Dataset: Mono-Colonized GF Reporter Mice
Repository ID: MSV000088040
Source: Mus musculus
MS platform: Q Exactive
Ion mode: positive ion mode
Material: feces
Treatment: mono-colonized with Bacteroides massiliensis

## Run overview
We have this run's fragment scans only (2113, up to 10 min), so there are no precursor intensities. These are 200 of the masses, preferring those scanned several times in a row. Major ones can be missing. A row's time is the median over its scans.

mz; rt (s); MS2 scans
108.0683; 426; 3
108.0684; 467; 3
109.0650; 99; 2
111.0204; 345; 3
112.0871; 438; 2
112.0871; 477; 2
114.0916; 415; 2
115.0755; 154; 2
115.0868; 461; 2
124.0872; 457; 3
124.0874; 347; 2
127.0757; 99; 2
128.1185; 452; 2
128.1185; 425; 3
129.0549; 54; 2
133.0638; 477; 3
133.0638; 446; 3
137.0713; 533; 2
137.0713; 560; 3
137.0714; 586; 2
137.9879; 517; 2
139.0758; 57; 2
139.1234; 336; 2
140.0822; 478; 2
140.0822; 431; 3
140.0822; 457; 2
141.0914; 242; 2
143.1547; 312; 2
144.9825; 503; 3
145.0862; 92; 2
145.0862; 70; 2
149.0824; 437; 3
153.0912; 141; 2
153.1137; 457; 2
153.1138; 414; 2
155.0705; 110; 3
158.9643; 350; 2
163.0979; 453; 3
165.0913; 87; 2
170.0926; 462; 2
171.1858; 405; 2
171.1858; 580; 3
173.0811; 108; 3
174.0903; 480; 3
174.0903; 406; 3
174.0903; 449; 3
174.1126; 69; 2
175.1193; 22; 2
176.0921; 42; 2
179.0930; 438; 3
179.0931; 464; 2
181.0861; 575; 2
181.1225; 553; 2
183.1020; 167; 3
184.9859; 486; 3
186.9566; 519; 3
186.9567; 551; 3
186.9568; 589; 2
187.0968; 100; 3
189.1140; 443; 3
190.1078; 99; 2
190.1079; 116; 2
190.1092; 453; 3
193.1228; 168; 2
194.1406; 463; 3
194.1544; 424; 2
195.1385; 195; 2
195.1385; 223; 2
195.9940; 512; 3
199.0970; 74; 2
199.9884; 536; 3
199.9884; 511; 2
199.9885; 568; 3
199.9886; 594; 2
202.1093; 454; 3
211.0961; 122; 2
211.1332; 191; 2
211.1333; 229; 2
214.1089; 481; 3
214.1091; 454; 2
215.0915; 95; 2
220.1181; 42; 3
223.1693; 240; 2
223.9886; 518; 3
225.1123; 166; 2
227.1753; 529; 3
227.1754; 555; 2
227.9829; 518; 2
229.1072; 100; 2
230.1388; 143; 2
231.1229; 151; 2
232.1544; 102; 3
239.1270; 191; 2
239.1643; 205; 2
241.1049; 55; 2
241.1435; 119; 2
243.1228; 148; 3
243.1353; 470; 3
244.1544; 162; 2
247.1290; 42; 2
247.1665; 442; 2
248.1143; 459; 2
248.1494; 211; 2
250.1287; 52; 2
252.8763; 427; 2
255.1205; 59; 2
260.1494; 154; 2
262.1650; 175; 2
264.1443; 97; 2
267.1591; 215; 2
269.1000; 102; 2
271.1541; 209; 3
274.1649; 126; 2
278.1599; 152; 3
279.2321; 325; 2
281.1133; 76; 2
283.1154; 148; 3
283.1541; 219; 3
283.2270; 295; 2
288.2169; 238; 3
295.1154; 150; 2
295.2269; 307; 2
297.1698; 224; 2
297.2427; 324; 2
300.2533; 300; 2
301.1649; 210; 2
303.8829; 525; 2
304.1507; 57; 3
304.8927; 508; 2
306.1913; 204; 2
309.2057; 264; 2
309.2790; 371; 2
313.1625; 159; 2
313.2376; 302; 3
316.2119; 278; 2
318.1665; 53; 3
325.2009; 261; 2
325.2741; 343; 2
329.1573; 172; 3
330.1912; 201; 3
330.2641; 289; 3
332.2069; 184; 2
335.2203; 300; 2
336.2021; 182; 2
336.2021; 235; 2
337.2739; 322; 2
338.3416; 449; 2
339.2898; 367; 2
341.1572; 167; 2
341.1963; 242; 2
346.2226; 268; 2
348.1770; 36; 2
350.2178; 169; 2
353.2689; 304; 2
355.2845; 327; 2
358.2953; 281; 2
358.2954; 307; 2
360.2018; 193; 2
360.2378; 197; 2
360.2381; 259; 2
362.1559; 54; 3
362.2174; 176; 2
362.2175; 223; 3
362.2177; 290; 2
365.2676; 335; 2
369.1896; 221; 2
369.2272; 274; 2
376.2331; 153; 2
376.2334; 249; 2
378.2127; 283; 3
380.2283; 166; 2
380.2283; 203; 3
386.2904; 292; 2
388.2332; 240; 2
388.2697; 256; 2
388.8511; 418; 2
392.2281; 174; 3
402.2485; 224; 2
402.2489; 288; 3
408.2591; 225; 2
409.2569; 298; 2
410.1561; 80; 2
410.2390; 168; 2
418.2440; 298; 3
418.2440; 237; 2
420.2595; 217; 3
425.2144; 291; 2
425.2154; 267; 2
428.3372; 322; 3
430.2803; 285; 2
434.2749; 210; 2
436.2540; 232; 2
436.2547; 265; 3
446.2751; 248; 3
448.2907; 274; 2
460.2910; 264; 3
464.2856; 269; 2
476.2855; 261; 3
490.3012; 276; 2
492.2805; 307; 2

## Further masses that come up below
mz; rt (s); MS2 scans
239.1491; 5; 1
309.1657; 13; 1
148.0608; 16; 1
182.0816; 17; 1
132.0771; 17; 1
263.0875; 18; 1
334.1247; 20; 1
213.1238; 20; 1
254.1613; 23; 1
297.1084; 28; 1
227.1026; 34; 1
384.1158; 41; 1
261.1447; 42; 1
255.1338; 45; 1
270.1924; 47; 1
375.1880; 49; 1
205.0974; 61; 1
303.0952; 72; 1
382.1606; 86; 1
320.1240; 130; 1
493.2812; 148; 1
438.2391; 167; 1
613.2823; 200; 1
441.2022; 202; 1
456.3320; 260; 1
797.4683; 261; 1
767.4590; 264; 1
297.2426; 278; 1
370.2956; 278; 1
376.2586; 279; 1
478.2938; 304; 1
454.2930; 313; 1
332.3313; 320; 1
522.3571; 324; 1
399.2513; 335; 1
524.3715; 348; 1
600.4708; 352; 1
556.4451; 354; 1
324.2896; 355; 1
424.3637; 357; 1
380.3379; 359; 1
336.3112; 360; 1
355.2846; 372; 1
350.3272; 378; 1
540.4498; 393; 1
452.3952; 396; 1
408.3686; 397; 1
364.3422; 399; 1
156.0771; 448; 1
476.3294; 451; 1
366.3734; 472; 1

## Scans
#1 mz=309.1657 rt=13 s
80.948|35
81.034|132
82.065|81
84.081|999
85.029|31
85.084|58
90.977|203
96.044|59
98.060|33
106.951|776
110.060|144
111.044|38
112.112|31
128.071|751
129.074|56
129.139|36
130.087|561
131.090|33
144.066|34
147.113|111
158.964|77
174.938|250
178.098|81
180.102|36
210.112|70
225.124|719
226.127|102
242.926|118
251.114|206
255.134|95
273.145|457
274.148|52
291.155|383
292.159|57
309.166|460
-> Likely fructosyl-lysine, NC(CCCCNCC(=O)C(O)C(O)C(O)CO)C(=O)O or a close isomer (C12H24N2O7, [M+H]+).
Peak formulas, by exact mass: 309.166: precursor | 291.155: C12H23N2O6+ loss of H2O | 273.145: C12H21N2O5+ loss of 2 H2O | 255.134: C12H19N2O4+ loss of 3 H2O | 251.114: C10H19O7+ loss of C2H6N2 | 225.124: C11H17N2O3+ | 210.112: C11H16NO3+ | 147.113: C6H15N2O2+ | 130.087: C6H12NO2+ | 128.071: C6H10NO2+ | 110.060: C6H8NO+ | 96.044: C5H6NO+ | 84.081: C5H10N+ | 82.065: C5H8N+ | 81.034: C5H5O+
Ranked candidates for C12H24N2O7 [M+H]+: fructosyl-lysine, NC(CCCCNCC(=O)C(O)C(O)C(O)CO)C(=O)O 0.48 | NC(CCCCNC1(CO)OC(CO)C(O)C1O)C(=O)O 0.05 | NC(CCCCNCC1(O)OCC(O)C(O)C1O)C(=O)O 0.04 | NCCCCC(NCC1(O)OC(CO)C(O)C1O)C(=O)O 0.04 | NCCCCC(NCC(=O)C(O)C(O)C(O)CO)C(=O)O 0.03 | none of these 0.36

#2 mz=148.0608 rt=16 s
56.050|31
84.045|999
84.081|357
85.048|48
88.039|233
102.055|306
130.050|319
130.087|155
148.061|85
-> Best structure, with high confidence: glutamic acid, NC(CCC(=O)O)C(=O)O (C5H9NO4, [M+H]+). Likely class: Carboxylic acids and derivatives.
Peak formulas, by exact mass: 148.061: precursor | 130.050: C5H8NO3+ loss of H2O | 102.055: C4H8NO2+ loss of CH2O2 | 88.039: C3H6NO2+ loss of C2H4O2 | 84.045: C4H6NO+ loss of CH2O2 + H2O
Ranked candidates for C5H9NO4 [M+H]+: glutamic acid, NC(CCC(=O)O)C(=O)O 0.98 | none of these 0.02

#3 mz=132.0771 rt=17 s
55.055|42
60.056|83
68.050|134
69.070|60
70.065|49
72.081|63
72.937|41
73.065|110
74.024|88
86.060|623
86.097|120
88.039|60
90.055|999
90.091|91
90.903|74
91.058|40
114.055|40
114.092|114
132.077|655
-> [M+H]+ of C4H9N3O2. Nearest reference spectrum Creatine, CN(CC(=O)O)C(=N)N; the fit is partial, so an isomer is as likely.
Peak formulas, by exact mass: 132.077: precursor | 90.055: C3H8NO2+ loss of CH2N2

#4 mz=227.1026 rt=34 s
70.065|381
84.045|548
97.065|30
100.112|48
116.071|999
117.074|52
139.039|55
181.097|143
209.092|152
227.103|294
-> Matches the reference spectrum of PyroGlu-Pro. Formula C10H14N2O4, ion [M+H]+, structure O=C1CCC(C(=O)N2CCCC2C(=O)O)N1. Regioisomers cannot be ruled out by MS2.
Peak formulas, by exact mass: 227.103: precursor | 209.092: C10H13N2O3+ loss of H2O | 181.097: C9H13N2O2+ loss of CH2O2 | 139.039: C7H7O3+ loss of C3H8N2O | 116.071: C5H10NO2+ | 84.045: C4H6NO+ | 70.065: C4H8N+ pyrrolinium (proline/pyrrolidine immonium)

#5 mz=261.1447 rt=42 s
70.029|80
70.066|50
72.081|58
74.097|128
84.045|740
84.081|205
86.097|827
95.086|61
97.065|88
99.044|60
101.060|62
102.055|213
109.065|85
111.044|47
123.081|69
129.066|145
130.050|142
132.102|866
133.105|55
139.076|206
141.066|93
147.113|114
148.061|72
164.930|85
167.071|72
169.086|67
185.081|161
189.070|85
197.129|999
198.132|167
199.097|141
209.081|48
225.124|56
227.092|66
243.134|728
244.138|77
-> [M+H]+ of C11H20N2O5; a weak lead is Glu-Leu, CC(C)CC(NC(=O)C(N)CCC(=O)O)C(=O)O or something close to it. Likely class: Carboxylic acids and derivatives.
Peak formulas, by exact mass: 243.134: C11H19N2O4+ loss of H2O | 225.124: C11H17N2O3+ loss of 2 H2O | 199.097: C10H15O4+ loss of CH6N2O | 197.129: C10H17N2O2+ loss of CH2O2 + H2O | 185.081: C9H13O4+ loss of C2H8N2O | 169.086: C9H13O3+ loss of C2H8N2O2 | 167.071: C9H11O3+ | 148.061: C5H10NO4+ | 147.113: C6H15N2O2+ | 141.066: C6H9N2O2+ | 139.076: C8H11O2+ | 132.102: C6H14NO2+ | 130.050: C5H8NO3+ | 129.066: C5H9N2O2+ | 111.044: C6H7O2+ | 109.065: C7H9O+ | 102.055: C4H8NO2+ | 101.060: C5H9O2+ | 99.044: C5H7O2+ | 97.065: C6H9O+ | 95.086: C7H11+ | 86.097: C5H12N+ | 84.081: C5H10N+ | 84.045: C4H6NO+ | 74.097: C4H12N+ | 72.081: C4H10N+ | 70.066: C4H8N+ | 70.029: C3H4NO+

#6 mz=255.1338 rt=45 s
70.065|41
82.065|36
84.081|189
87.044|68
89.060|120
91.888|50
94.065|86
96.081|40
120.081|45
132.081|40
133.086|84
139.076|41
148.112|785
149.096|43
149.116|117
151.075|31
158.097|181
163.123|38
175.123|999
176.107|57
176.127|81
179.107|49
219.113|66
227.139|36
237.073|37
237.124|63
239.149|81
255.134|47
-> [M+H]+ of C12H18N2O4; best candidate, uncertain: pyrraline, NC(CCCCn1c(C=O)ccc1CO)C(=O)O. Likely class: Carboxylic acids and derivatives.
Peak formulas, by exact mass: 255.134: precursor | 237.124: C12H17N2O3+ loss of H2O | 219.113: C12H15N2O2+ loss of 2 H2O | 179.107: C11H15O2+ loss of CH4N2O2 | 176.107: C11H14NO+ loss of CH5NO3 | 175.123: C11H15N2+ loss of CH4O4 | 158.097: C11H12N+ | 149.096: C10H13O+ | 148.112: C10H14N+ | 139.076: C8H11O2+ | 133.086: C6H13O3+ | 132.081: C9H10N+ | 120.081: C8H10N+ | 94.065: C6H8N+ | 89.060: C4H9O2+ | 87.044: C4H7O2+ | 84.081: C5H10N+ | 70.065: C4H8N+
Ranked candidates for C12H18N2O4 [M+H]+: pyrraline, NC(CCCCn1c(C=O)ccc1CO)C(=O)O 0.54 | none of these 0.46

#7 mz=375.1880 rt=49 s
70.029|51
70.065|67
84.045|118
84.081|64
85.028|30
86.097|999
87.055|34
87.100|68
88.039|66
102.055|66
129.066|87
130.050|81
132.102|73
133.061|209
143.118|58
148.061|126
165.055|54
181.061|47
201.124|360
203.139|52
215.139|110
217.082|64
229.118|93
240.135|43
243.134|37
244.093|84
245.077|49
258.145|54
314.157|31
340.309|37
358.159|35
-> [M+H]+ of C15H26N4O7; a weak lead is Leu-Glu-Asn, CC(C)CC(N)C(=O)NC(CCC(=O)O)C(=O)NC(CC(N)=O)C(=O)O or something close to it. Likely class: Polypeptides.
Peak formulas, by exact mass: 258.145: C11H20N3O4+ | 245.077: C9H13N2O6+ | 244.093: C9H14N3O5+ | 240.135: C11H18N3O3+ | 229.118: C10H17N2O4+ | 217.082: C8H13N2O5+ | 215.139: C10H19N2O3+ | 203.139: C9H19N2O3+ | 201.124: C9H17N2O3+ | 181.061: C8H9N2O3+ | 165.055: C9H9O3+ | 148.061: C5H10NO4+ | 143.118: C7H15N2O+ | 133.061: C4H9N2O3+ | 132.102: C6H14NO2+ | 130.050: C5H8NO3+ | 129.066: C5H9N2O2+ | 102.055: C4H8NO2+ | 88.039: C3H6NO2+ | 86.097: C5H12N+ | 84.081: C5H10N+ | 84.045: C4H6NO+ | 70.065: C4H8N+ | 70.029: C3H4NO+
Ranked candidates for C15H26N4O7 [M+H]+: Leu-Glu-Asn, CC(C)CC(N)C(=O)NC(CCC(=O)O)C(=O)NC(CC(N)=O)C(=O)O 0.05 | Leu-Asp-Gln, CC(C)CC(N)C(=O)NC(CC(=O)O)C(=O)NC(CCC(N)=O)C(=O)O 0.03 | Ile-Glu-Asn, CCC(C)C(N)C(=O)NC(CCC(=O)O)C(=O)NC(CC(N)=O)C(=O)O 0.03 | none of these 0.89

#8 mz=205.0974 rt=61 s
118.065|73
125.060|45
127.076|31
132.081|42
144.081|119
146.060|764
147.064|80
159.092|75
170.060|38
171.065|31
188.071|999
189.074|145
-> C11H12N2O2, seen as [M+H]+. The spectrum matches Tryptophan, NC(Cc1c[nH]c2ccccc12)C(=O)O (MSI level 2). The isomer O=C(O)CNCc1c[nH]c2ccccc12 fits about as well. (Organoheterocyclic compounds > Indoles and derivatives).
Peak formulas, by exact mass: 188.071: C11H10NO2+ loss of NH3 | 170.060: C11H8NO+ loss of H2O + NH3 | 159.092: C10H11N2+ loss of CH2O2 | 146.060: C9H8NO+ loss of C2H5NO | 144.081: C10H10N+ loss of CH3NO2 | 132.081: C9H10N+ loss of C2H3NO2 | 118.065: C8H8N+ loss of C3H5NO2

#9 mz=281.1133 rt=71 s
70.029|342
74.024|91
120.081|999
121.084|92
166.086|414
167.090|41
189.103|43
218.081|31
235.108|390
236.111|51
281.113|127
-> [M+H]+ of C13H16N2O5; best candidate, uncertain: beta-aspartyl-phenylalanine, NC(CC(=O)NC(Cc1ccccc1)C(=O)O)C(=O)O.
Peak formulas, by exact mass: 281.113: precursor | 235.108: C12H15N2O3+ loss of CH2O2 | 189.103: C11H13N2O+ loss of C2H4O4 | 166.086: C9H12NO2+ | 120.081: C8H10N+ | 74.024: C2H4NO2+ | 70.029: C3H4NO+
Ranked candidates for C13H16N2O5 [M+H]+: beta-aspartyl-phenylalanine, NC(CC(=O)NC(Cc1ccccc1)C(=O)O)C(=O)O 0.62 | Asp-Phe, NC(CC(=O)O)C(=O)NC(Cc1ccccc1)C(=O)O 0.05 | none of these 0.33

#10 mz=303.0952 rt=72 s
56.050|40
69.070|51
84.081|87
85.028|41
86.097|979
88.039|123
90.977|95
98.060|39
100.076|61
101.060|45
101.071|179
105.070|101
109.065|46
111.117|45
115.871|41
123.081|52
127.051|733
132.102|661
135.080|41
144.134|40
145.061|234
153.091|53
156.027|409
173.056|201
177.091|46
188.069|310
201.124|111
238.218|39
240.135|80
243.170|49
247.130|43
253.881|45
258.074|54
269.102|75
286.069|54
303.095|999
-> Appears at about the same time as scan 9, and together they fit one molecule, C13H16N2O5, as [M+H]+ there and [M+Na]+ here. Going by this scan only: [M+Na]+ of C13H16N2O5; a weak lead is Asp-Phe, NC(CC(=O)O)C(=O)NC(Cc1ccccc1)C(=O)O or something close to it.
Peak formulas, by exact mass: 303.095: precursor | 286.069: C13H13NNaO5+ loss of NH3 | 258.074: C12H13NNaO4+ loss of CH3NO | 188.069: C9H11NNaO2+ | 177.091: C11H13O2+ | 173.056: C6H9N2O4+ | 156.027: C4H7NNaO4+ | 153.091: C9H13O2+ | 145.061: C5H9N2O3+ | 135.080: C9H11O+ | 127.051: C5H7N2O2+ | 109.065: C7H9O+ | 105.070: C8H9+ | 101.071: C4H9N2O+ | 101.060: C5H9O2+ | 100.076: C5H10NO+ | 88.039: C3H6NO2+ | 86.097: C5H12N+ | 85.028: C4H5O2+ | 84.081: C5H10N+ | 69.070: C5H9+ | 56.050: C3H6N+

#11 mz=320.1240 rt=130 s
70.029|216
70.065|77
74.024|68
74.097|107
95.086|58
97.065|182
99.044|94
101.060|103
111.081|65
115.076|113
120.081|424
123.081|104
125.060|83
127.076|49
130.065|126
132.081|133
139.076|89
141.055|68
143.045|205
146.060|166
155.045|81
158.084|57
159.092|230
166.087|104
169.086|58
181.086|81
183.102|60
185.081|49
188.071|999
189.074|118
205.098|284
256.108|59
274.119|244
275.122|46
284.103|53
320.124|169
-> [M+H]+ of C15H17N3O5; a weak lead is aspartyltryptophan, NC(CC(=O)O)C(=O)NC(Cc1c[nH]c2ccccc12)C(=O)O or something close to it.
Peak formulas, by exact mass: 320.124: precursor | 284.103: C15H14N3O3+ loss of 2 H2O | 274.119: C14H16N3O3+ loss of CH2O2 | 256.108: C14H14N3O2+ loss of CH2O2 + H2O | 205.098: C11H13N2O2+ | 188.071: C11H10NO2+ | 185.081: C9H13O4+ | 183.102: C10H15O3+ | 181.086: C10H13O3+ | 169.086: C9H13O3+ | 166.087: C9H12NO2+ | 159.092: C10H11N2+ | 155.045: C6H7N2O3+ | 146.060: C9H8NO+ | 143.045: C5H7N2O3+ | 141.055: C7H9O3+ | 139.076: C8H11O2+ | 132.081: C9H10N+ | 130.065: C9H8N+ | 127.076: C7H11O2+ | 125.060: C7H9O2+ | 120.081: C8H10N+ | 115.076: C6H11O2+ | 111.081: C7H11O+ | 101.060: C5H9O2+ | 99.044: C5H7O2+ | 97.065: C6H9O+ | 95.086: C7H11+ | 74.097: C4H12N+ | 74.024: C2H4NO2+ | 70.065: C4H8N+ | 70.029: C3H4NO+
Ranked candidates for C15H17N3O5 [M+H]+: aspartyltryptophan, NC(CC(=O)O)C(=O)NC(Cc1c[nH]c2ccccc12)C(=O)O 0.34 | NC(CC(=O)NC(Cc1c[nH]c2ccccc12)C(=O)O)C(=O)O 0.03 | none of these 0.63

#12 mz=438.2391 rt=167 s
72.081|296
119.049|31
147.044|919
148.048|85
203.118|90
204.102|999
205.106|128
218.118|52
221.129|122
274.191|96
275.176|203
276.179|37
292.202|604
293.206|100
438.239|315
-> [M+H]+, C25H31N3O4, O=C(C=Cc1ccc(O)cc1)NCCCCNCCCNC(=O)C=Cc1ccc(O)cc1, Dicoumaroyl Spermidine [level 2] A positional isomer or stereoisomer could give the same spectrum. Compound class: Benzenoids / Benzene and substituted derivatives.
Peak formulas, by exact mass: 438.239: precursor | 292.202: C16H26N3O2+ | 275.176: C16H23N2O2+ | 274.191: C16H24N3O+ | 221.129: C12H17N2O2+ | 204.102: C12H14NO2+ | 203.118: C12H15N2O+ | 147.044: C9H7O2+ coumaroyl acylium | 119.049: C8H7O+ | 72.081: C4H10N+

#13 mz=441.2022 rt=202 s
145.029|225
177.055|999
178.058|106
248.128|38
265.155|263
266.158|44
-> Putatively Diferuloyl putrescine (C24H28N2O6, [M+H]+): COc1cc(C=CC(=O)NCCCCNC(=O)C=Cc2ccc(O)c(OC)c2)ccc1O A positional isomer or stereoisomer could give the same spectrum. Class: Phenols.
Peak formulas, by exact mass: 265.155: C14H21N2O3+ | 248.128: C14H18NO3+ | 177.055: C10H9O3+ feruloyl acylium | 145.029: C9H5O2+

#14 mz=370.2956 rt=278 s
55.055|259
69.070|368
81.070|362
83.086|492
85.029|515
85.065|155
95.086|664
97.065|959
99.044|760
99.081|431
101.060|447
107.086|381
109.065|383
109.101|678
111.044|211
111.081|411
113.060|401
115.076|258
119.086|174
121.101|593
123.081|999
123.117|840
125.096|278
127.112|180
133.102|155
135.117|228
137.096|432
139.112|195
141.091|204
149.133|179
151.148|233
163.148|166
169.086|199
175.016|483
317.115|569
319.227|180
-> A weak lead: CAR 14:1, C21H40NO4, [M]+.
Peak formulas, by exact mass: 169.086: C9H13O3+ | 163.148: C12H19+ | 151.148: C11H19+ | 149.133: C11H17+ | 141.091: C8H13O2+ | 139.112: C9H15O+ | 135.117: C10H15+ | 133.102: C10H13+ | 127.112: C8H15O+ | 125.096: C8H13O+ | 123.117: C9H15+ | 119.086: C9H11+ | 115.076: C6H11O2+ | 113.060: C6H9O2+ | 111.081: C7H11O+ | 111.044: C6H7O2+ | 109.101: C8H13+ | 109.065: C7H9O+ | 107.086: C8H11+ | 101.060: C5H9O2+ | 99.081: C6H11O+ | 99.044: C5H7O2+ | 97.065: C6H9O+ | 95.086: C7H11+ | 85.065: C5H9O+ | 85.029: C4H5O2+ | 83.086: C6H11+ | 81.070: C6H9+ | 69.070: C5H9+ | 55.055: C4H7+

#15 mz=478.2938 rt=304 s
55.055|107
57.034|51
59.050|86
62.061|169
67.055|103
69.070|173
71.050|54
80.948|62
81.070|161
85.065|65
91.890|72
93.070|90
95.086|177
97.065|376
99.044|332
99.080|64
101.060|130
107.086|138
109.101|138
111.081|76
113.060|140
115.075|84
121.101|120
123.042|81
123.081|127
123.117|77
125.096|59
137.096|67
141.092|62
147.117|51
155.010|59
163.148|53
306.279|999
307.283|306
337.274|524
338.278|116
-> LPE 18:2, C23H44NO7P, [M+H]+; lysophosphatidylethanolamine by its class-specific fragments.
Peak formulas, by exact mass: 337.274: C21H37O3+ | 306.279: C20H36NO+ | 163.148: C12H19+ | 155.010: C3H8O5P+ | 147.117: C11H15+ | 141.092: C8H13O2+ | 125.096: C8H13O+ | 123.117: C9H15+ | 115.075: C6H11O2+ | 113.060: C6H9O2+ | 111.081: C7H11O+ | 109.101: C8H13+ | 107.086: C8H11+ | 101.060: C5H9O2+ | 99.080: C6H11O+ | 99.044: C5H7O2+ | 97.065: C6H9O+ | 95.086: C7H11+ | 93.070: C7H9+ | 85.065: C5H9O+ | 81.070: C6H9+ | 71.050: C4H7O+ | 69.070: C5H9+ | 67.055: C5H7+ | 62.061: C2H8NO+ | 59.050: C3H7O+ | 57.034: C3H5O+ | 55.055: C4H7+

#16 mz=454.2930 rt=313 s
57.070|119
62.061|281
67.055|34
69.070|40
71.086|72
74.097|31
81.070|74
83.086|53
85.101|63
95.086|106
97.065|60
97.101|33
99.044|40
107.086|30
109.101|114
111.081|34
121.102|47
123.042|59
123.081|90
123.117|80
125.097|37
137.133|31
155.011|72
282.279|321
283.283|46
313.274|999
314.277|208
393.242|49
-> Lipid: LPE 16:0 (C21H44NO7P, [M+H]+).
Peak formulas, by exact mass: 393.242: C19H38O6P+ loss of C2H7NO | 313.274: C19H37O3+ | 282.279: C18H36NO+ | 155.011: C3H8O5P+ | 123.117: C9H15+ | 109.101: C8H13+ | 97.065: C6H9O+ | 95.086: C7H11+ | 85.101: C6H13+ | 83.086: C6H11+ | 81.070: C6H9+ | 71.086: C5H11+ | 69.070: C5H9+ | 62.061: C2H8NO+ | 57.070: C4H9+

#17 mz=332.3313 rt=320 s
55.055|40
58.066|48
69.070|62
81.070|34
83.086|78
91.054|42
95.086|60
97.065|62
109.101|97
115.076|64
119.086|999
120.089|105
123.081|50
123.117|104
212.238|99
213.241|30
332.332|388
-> [M]+ of C23H42N; a weak lead is dodecyl-[(4-ethylphenyl)methyl]-dimethylazanium, CCCCCCCCCCCC[N+](C)(C)Cc1ccc(CC)cc1 or something close to it.
Peak formulas, by exact mass: 332.332: precursor | 212.238: C14H30N+ | 123.117: C9H15+ | 119.086: C9H11+ | 109.101: C8H13+ | 95.086: C7H11+ | 91.054: C7H7+ | 83.086: C6H11+ | 69.070: C5H9+ | 58.066: C3H8N+
Ranked candidates for C23H42N [M]+: dodecyl-[(4-ethylphenyl)methyl]-dimethylazanium, CCCCCCCCCCCC[N+](C)(C)Cc1ccc(CC)cc1 0.35 | none of these 0.65

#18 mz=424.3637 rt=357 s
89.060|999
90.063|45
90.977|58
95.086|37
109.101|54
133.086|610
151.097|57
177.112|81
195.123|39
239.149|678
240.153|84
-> Likely Laureth-5, CCCCCCCCCCCCOCCOCCOCCOCCOCCO or a close isomer (C22H46O6, [M+NH4]+). Likely class: Organooxygen compounds.
Peak formulas, by exact mass: 239.149: C10H23O6+ | 151.097: C6H15O4+ | 109.101: C8H13+
Ranked candidates for C22H46O6 [M+NH4]+: Laureth-5, CCCCCCCCCCCCOCCOCCOCCOCCOCCO 0.49 | CCCCCCCCCCC(C)OCCOCCOCCOCCOCCO 0.17 | CCCCCCCCCC(CC)OCCOCCOCCOCCOCCO 0.09 | CCCCCCCC(CCCC)OCCOCCOCCOCCOCCO 0.04 | none of these 0.21

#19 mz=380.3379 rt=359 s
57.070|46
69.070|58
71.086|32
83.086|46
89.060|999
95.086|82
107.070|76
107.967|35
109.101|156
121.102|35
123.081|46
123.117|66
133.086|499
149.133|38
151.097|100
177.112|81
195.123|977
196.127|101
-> [M+NH4]+ of C20H42O5; a weak lead is 3,6,9,12-Tetraoxatetracosan-1-ol, CCCCCCCCCCCCOCCOCCOCCOCCO or something close to it.
Peak formulas, by exact mass: 195.123: C8H19O5+ | 151.097: C6H15O4+ | 123.117: C9H15+ | 109.101: C8H13+ | 107.070: C4H11O3+ | 95.086: C7H11+ | 83.086: C6H11+ | 69.070: C5H9+ | 57.070: C4H9+

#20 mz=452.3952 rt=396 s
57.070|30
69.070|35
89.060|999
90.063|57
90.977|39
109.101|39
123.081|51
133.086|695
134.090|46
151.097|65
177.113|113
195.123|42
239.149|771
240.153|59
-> Likely CCCCCCCCCCCCCCOCCOCCOCCOCCOCCO or a close isomer (C24H50O6, [M+NH4]+). Likely class: Organooxygen compounds.
Peak formulas, by exact mass: 239.149: C10H23O6+ | 195.123: C8H19O5+ | 151.097: C6H15O4+

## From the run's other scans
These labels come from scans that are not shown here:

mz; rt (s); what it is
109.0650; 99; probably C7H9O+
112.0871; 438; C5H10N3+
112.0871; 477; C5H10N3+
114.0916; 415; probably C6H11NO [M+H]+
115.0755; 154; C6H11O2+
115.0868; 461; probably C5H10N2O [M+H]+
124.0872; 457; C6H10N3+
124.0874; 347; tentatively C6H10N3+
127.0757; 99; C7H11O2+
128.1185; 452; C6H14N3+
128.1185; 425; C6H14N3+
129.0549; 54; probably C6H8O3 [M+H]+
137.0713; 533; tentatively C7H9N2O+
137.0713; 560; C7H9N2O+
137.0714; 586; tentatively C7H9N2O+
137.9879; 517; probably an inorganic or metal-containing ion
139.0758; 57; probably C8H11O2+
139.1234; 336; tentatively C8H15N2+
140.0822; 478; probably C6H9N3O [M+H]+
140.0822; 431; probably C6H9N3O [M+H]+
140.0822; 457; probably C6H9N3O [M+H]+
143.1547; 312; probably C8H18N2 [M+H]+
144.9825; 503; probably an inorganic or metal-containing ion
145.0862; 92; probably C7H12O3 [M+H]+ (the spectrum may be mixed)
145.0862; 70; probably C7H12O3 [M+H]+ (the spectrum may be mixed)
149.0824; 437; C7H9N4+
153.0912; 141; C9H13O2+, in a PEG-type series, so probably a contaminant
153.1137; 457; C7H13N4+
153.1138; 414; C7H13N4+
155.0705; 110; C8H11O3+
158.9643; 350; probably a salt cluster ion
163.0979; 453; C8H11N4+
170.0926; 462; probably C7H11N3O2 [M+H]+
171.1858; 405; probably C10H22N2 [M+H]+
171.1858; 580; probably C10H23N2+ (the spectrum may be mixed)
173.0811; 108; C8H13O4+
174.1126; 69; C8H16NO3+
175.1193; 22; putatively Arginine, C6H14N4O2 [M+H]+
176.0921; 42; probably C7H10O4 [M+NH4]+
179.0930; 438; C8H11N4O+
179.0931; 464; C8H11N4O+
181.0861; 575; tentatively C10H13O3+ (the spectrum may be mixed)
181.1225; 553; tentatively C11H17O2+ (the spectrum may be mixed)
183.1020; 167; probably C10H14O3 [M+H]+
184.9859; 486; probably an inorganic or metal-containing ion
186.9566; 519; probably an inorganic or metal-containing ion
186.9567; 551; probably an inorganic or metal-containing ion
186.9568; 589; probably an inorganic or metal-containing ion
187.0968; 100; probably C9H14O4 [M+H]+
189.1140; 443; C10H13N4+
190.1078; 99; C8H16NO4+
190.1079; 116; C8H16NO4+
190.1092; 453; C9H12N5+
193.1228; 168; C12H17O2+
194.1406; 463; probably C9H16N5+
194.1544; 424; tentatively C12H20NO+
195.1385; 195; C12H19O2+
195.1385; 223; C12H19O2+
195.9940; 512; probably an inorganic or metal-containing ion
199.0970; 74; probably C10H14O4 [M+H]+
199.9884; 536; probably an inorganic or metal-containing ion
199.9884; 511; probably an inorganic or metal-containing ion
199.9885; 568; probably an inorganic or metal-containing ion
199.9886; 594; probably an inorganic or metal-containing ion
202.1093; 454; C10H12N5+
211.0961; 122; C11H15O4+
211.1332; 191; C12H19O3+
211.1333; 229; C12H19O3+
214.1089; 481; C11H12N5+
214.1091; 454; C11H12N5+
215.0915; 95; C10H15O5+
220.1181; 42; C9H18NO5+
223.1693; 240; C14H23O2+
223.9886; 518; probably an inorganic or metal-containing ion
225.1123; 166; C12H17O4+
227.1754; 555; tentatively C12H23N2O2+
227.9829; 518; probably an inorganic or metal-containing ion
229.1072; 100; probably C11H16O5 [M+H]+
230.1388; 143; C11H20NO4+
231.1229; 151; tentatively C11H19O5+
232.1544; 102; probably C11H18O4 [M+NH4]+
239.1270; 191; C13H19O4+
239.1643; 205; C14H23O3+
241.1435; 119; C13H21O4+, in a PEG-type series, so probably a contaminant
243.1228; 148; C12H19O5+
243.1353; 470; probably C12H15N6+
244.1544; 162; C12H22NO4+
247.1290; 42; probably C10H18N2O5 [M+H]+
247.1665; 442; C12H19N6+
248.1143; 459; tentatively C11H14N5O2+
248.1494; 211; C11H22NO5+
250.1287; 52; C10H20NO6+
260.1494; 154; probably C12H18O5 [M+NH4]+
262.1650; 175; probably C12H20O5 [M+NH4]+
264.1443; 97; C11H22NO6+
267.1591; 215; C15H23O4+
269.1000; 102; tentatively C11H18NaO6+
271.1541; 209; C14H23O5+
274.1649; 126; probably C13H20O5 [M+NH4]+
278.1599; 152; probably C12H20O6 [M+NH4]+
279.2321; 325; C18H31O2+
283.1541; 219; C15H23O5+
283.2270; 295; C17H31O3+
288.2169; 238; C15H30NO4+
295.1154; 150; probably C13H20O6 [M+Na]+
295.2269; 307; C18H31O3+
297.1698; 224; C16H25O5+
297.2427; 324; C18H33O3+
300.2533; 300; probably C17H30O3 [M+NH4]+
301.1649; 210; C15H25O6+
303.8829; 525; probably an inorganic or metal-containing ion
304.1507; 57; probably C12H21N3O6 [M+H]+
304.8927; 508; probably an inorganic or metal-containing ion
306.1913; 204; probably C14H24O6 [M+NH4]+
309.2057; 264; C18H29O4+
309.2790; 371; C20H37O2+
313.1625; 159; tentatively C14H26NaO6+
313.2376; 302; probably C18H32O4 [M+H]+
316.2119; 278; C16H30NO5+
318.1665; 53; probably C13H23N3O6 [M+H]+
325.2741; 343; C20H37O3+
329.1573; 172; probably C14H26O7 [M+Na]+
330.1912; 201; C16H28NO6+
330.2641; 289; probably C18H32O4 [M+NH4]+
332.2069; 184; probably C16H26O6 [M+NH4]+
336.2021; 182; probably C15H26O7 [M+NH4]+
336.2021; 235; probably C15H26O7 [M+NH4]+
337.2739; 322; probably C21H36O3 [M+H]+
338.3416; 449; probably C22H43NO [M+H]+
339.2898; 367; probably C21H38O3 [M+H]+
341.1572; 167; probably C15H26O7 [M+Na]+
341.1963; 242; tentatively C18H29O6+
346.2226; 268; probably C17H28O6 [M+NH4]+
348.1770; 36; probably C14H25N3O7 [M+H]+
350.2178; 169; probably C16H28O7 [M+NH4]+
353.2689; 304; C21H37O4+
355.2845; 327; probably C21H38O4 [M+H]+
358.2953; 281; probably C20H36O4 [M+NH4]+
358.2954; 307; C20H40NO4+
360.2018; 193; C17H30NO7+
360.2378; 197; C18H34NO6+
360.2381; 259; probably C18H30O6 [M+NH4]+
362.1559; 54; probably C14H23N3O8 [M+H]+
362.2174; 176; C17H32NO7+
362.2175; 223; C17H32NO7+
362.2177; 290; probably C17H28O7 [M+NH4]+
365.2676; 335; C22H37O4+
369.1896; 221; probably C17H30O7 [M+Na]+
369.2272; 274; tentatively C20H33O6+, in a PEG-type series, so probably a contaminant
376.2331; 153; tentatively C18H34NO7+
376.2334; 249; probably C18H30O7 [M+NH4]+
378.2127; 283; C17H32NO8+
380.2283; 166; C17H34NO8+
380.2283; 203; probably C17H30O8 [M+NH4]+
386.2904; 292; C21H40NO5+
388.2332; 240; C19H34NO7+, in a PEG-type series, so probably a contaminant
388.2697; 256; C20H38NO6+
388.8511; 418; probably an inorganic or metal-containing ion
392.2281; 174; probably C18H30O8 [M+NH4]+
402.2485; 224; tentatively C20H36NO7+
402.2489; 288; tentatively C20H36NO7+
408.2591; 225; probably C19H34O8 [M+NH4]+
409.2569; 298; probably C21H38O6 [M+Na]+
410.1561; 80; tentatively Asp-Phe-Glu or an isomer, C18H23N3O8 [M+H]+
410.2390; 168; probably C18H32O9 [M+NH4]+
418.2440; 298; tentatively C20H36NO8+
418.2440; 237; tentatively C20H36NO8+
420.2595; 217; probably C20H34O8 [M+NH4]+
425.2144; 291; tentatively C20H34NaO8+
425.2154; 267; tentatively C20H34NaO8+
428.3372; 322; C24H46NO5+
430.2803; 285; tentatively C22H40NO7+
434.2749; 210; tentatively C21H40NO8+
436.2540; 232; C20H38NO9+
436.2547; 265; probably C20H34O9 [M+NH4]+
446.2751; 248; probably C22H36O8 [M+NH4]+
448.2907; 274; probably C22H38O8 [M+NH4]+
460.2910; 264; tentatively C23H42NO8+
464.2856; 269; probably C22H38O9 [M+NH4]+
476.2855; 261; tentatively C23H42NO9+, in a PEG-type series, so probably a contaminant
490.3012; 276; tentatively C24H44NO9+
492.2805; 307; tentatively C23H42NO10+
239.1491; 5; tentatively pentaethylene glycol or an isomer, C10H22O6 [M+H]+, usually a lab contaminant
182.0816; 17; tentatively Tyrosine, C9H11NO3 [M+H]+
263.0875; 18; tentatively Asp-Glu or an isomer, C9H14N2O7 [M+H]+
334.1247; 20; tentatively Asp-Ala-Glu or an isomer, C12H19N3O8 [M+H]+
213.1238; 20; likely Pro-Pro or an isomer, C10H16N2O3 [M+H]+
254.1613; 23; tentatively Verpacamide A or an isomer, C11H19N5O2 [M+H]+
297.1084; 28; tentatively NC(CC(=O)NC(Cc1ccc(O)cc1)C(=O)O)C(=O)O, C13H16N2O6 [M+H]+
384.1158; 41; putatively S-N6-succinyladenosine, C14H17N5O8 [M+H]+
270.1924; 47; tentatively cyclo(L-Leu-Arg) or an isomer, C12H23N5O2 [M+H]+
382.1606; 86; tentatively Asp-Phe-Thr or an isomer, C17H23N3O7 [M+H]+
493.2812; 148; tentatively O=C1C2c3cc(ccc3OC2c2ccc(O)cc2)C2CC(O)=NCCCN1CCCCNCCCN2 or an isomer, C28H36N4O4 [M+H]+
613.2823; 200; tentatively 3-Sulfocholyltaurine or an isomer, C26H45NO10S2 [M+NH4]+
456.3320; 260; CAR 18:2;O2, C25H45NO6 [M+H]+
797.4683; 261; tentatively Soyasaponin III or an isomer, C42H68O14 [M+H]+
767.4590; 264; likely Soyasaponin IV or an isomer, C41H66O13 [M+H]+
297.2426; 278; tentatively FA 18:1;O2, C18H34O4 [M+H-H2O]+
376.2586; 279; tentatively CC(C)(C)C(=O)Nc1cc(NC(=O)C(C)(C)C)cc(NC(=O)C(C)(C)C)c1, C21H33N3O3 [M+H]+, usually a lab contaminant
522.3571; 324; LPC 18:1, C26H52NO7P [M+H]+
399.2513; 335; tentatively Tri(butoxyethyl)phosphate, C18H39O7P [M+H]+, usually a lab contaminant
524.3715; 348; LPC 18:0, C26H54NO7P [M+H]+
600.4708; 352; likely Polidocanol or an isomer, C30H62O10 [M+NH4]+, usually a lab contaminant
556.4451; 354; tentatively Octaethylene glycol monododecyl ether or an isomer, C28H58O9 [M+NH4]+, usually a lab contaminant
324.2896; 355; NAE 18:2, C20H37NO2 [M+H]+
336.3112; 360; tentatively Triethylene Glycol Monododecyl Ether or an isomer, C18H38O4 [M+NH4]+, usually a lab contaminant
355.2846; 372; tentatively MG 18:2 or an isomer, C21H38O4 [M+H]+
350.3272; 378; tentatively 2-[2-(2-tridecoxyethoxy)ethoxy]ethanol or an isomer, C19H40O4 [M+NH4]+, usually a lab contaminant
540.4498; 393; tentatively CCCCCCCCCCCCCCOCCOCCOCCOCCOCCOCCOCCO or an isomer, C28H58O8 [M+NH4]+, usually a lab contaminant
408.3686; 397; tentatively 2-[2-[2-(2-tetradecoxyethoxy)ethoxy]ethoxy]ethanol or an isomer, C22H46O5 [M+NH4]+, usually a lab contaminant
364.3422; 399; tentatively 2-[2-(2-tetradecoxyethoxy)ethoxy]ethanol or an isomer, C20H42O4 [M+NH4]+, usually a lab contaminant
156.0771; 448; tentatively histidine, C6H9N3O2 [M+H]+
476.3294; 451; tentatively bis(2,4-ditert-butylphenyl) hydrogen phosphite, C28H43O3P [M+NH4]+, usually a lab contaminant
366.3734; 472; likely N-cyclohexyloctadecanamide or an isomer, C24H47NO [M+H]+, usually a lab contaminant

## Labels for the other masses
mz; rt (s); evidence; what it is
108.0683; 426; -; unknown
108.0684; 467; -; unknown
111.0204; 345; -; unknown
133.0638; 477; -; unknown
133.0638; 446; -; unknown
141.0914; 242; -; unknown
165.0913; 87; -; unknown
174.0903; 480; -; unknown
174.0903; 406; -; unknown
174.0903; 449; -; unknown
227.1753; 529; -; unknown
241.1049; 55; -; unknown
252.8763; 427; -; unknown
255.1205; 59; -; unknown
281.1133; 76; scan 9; tentatively beta-aspartyl-phenylalanine, C13H16N2O5 [M+H]+
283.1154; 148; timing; probably [M+Na]+ of the molecule that gives 278.1599 (C12H20O6)
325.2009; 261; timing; probably [M+H-H2O]+ of the molecule that gives 360.2381 (C18H30O6)
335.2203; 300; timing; probably [M+Na]+ of the molecule that gives 313.2376 (C18H32O4)
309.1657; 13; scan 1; likely fructosyl-lysine or an isomer, C12H24N2O7 [M+H]+
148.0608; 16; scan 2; glutamic acid, C5H9NO4 [M+H]+
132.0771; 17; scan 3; tentatively Creatine or an isomer, C4H9N3O2 [M+H]+
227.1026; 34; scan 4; putatively PyroGlu-Pro, C10H14N2O4 [M+H]+
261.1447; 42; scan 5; tentatively Glu-Leu or an isomer, C11H20N2O5 [M+H]+
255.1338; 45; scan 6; tentatively pyrraline, C12H18N2O4 [M+H]+
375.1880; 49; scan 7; tentatively Leu-Glu-Asn or an isomer, C15H26N4O7 [M+H]+
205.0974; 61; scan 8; putatively Tryptophan or an isomer, C11H12N2O2 [M+H]+
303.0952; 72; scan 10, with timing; tentatively Asp-Phe or an isomer, C13H16N2O5 [M+Na]+, though it may just be [M+Na]+ of the molecule that gives 281.1133 (tentatively beta-aspartyl-phenylalanine)
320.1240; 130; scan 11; tentatively aspartyltryptophan or an isomer, C15H17N3O5 [M+H]+
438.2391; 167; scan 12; putatively Dicoumaroyl Spermidine, C25H31N3O4 [M+H]+
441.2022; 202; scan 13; putatively Diferuloyl putrescine, C24H28N2O6 [M+H]+
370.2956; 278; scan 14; tentatively CAR 14:1, C21H40NO4 [M]+
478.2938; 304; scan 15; LPE 18:2, C23H44NO7P [M+H]+
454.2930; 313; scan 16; LPE 16:0, C21H44NO7P [M+H]+
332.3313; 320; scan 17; tentatively dodecyl-[(4-ethylphenyl)methyl]-dimethylazanium or an isomer, C23H42N [M]+, usually a lab contaminant
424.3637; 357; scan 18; likely Laureth-5 or an isomer, C22H46O6 [M+NH4]+, usually a lab contaminant
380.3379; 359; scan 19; tentatively 3,6,9,12-Tetraoxatetracosan-1-ol or an isomer, C20H42O5 [M+NH4]+, usually a lab contaminant
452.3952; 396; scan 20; likely CCCCCCCCCCCCCCOCCOCCOCCOCCOCCO or an isomer, C24H50O6 [M+NH4]+, usually a lab contaminant

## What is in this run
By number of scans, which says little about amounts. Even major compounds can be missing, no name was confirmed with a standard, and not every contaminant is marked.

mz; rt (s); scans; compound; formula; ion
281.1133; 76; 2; tentatively beta-aspartyl-phenylalanine; C13H16N2O5; [M+H]+
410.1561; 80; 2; tentatively Asp-Phe-Glu or an isomer; C18H23N3O8; [M+H]+
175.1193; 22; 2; putatively Arginine; C6H14N4O2; [M+H]+
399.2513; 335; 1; tentatively Tri(butoxyethyl)phosphate, usually a lab contaminant; C18H39O7P; [M+H]+
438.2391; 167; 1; putatively Dicoumaroyl Spermidine; C25H31N3O4; [M+H]+
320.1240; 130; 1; tentatively aspartyltryptophan or an isomer; C15H17N3O5; [M+H]+
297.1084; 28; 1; tentatively NC(CC(=O)NC(Cc1ccc(O)cc1)C(=O)O)C(=O)O; C13H16N2O6; [M+H]+
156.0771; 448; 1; tentatively histidine; C6H9N3O2; [M+H]+
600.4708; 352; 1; likely Polidocanol or an isomer, usually a lab contaminant; C30H62O10; [M+NH4]+
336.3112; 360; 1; tentatively Triethylene Glycol Monododecyl Ether or an isomer, usually a lab contaminant; C18H38O4; [M+NH4]+
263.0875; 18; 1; tentatively Asp-Glu or an isomer; C9H14N2O7; [M+H]+
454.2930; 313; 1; LPE 16:0; C21H44NO7P; [M+H]+
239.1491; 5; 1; tentatively pentaethylene glycol or an isomer, usually a lab contaminant; C10H22O6; [M+H]+
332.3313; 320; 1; tentatively dodecyl-[(4-ethylphenyl)methyl]-dimethylazanium or an isomer, usually a lab contaminant; C23H42N; [M]+
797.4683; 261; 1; tentatively Soyasaponin III or an isomer; C42H68O14; [M+H]+
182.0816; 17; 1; tentatively Tyrosine; C9H11NO3; [M+H]+
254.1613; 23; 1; tentatively Verpacamide A or an isomer; C11H19N5O2; [M+H]+
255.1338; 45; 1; tentatively pyrraline; C12H18N2O4; [M+H]+
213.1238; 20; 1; likely Pro-Pro or an isomer; C10H16N2O3; [M+H]+
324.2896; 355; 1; NAE 18:2; C20H37NO2; [M+H]+
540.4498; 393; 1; tentatively CCCCCCCCCCCCCCOCCOCCOCCOCCOCCOCCOCCO or an isomer, usually a lab contaminant; C28H58O8; [M+NH4]+
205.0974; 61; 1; putatively Tryptophan or an isomer; C11H12N2O2; [M+H]+
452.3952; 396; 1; likely CCCCCCCCCCCCCCOCCOCCOCCOCCOCCO or an isomer, usually a lab contaminant; C24H50O6; [M+NH4]+
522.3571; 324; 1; LPC 18:1; C26H52NO7P; [M+H]+
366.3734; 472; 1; likely N-cyclohexyloctadecanamide or an isomer, usually a lab contaminant; C24H47NO; [M+H]+
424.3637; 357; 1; likely Laureth-5 or an isomer, usually a lab contaminant; C22H46O6; [M+NH4]+
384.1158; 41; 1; putatively S-N6-succinyladenosine; C14H17N5O8; [M+H]+
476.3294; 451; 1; tentatively bis(2,4-ditert-butylphenyl) hydrogen phosphite, usually a lab contaminant; C28H43O3P; [M+NH4]+
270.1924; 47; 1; tentatively cyclo(L-Leu-Arg) or an isomer; C12H23N5O2; [M+H]+
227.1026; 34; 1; putatively PyroGlu-Pro; C10H14N2O4; [M+H]+
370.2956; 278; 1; tentatively CAR 14:1; C21H40NO4; [M]+
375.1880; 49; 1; tentatively Leu-Glu-Asn or an isomer; C15H26N4O7; [M+H]+
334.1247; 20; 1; tentatively Asp-Ala-Glu or an isomer; C12H19N3O8; [M+H]+
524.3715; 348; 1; LPC 18:0; C26H54NO7P; [M+H]+
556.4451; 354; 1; tentatively Octaethylene glycol monododecyl ether or an isomer, usually a lab contaminant; C28H58O9; [M+NH4]+
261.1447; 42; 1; tentatively Glu-Leu or an isomer; C11H20N2O5; [M+H]+
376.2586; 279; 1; tentatively CC(C)(C)C(=O)Nc1cc(NC(=O)C(C)(C)C)cc(NC(=O)C(C)(C)C)c1, usually a lab contaminant; C21H33N3O3; [M+H]+
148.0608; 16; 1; glutamic acid; C5H9NO4; [M+H]+
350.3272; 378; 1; tentatively 2-[2-(2-tridecoxyethoxy)ethoxy]ethanol or an isomer, usually a lab contaminant; C19H40O4; [M+NH4]+
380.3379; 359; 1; tentatively 3,6,9,12-Tetraoxatetracosan-1-ol or an isomer, usually a lab contaminant; C20H42O5; [M+NH4]+
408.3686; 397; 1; tentatively 2-[2-[2-(2-tetradecoxyethoxy)ethoxy]ethoxy]ethanol or an isomer, usually a lab contaminant; C22H46O5; [M+NH4]+
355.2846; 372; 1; tentatively MG 18:2 or an isomer; C21H38O4; [M+H]+
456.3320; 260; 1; CAR 18:2;O2; C25H45NO6; [M+H]+
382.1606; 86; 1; tentatively Asp-Phe-Thr or an isomer; C17H23N3O7; [M+H]+
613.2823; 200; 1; tentatively 3-Sulfocholyltaurine or an isomer; C26H45NO10S2; [M+NH4]+
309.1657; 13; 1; likely fructosyl-lysine or an isomer; C12H24N2O7; [M+H]+
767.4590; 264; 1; likely Soyasaponin IV or an isomer; C41H66O13; [M+H]+
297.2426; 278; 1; tentatively FA 18:1;O2; C18H34O4; [M+H-H2O]+
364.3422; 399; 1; tentatively 2-[2-(2-tetradecoxyethoxy)ethoxy]ethanol or an isomer, usually a lab contaminant; C20H42O4; [M+NH4]+
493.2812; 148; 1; tentatively O=C1C2c3cc(ccc3OC2c2ccc(O)cc2)C2CC(O)=NCCCN1CCCCNCCCN2 or an isomer; C28H36N4O4; [M+H]+
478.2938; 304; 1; LPE 18:2; C23H44NO7P; [M+H]+
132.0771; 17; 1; tentatively Creatine or an isomer; C4H9N3O2; [M+H]+
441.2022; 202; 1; putatively Diferuloyl putrescine; C24H28N2O6; [M+H]+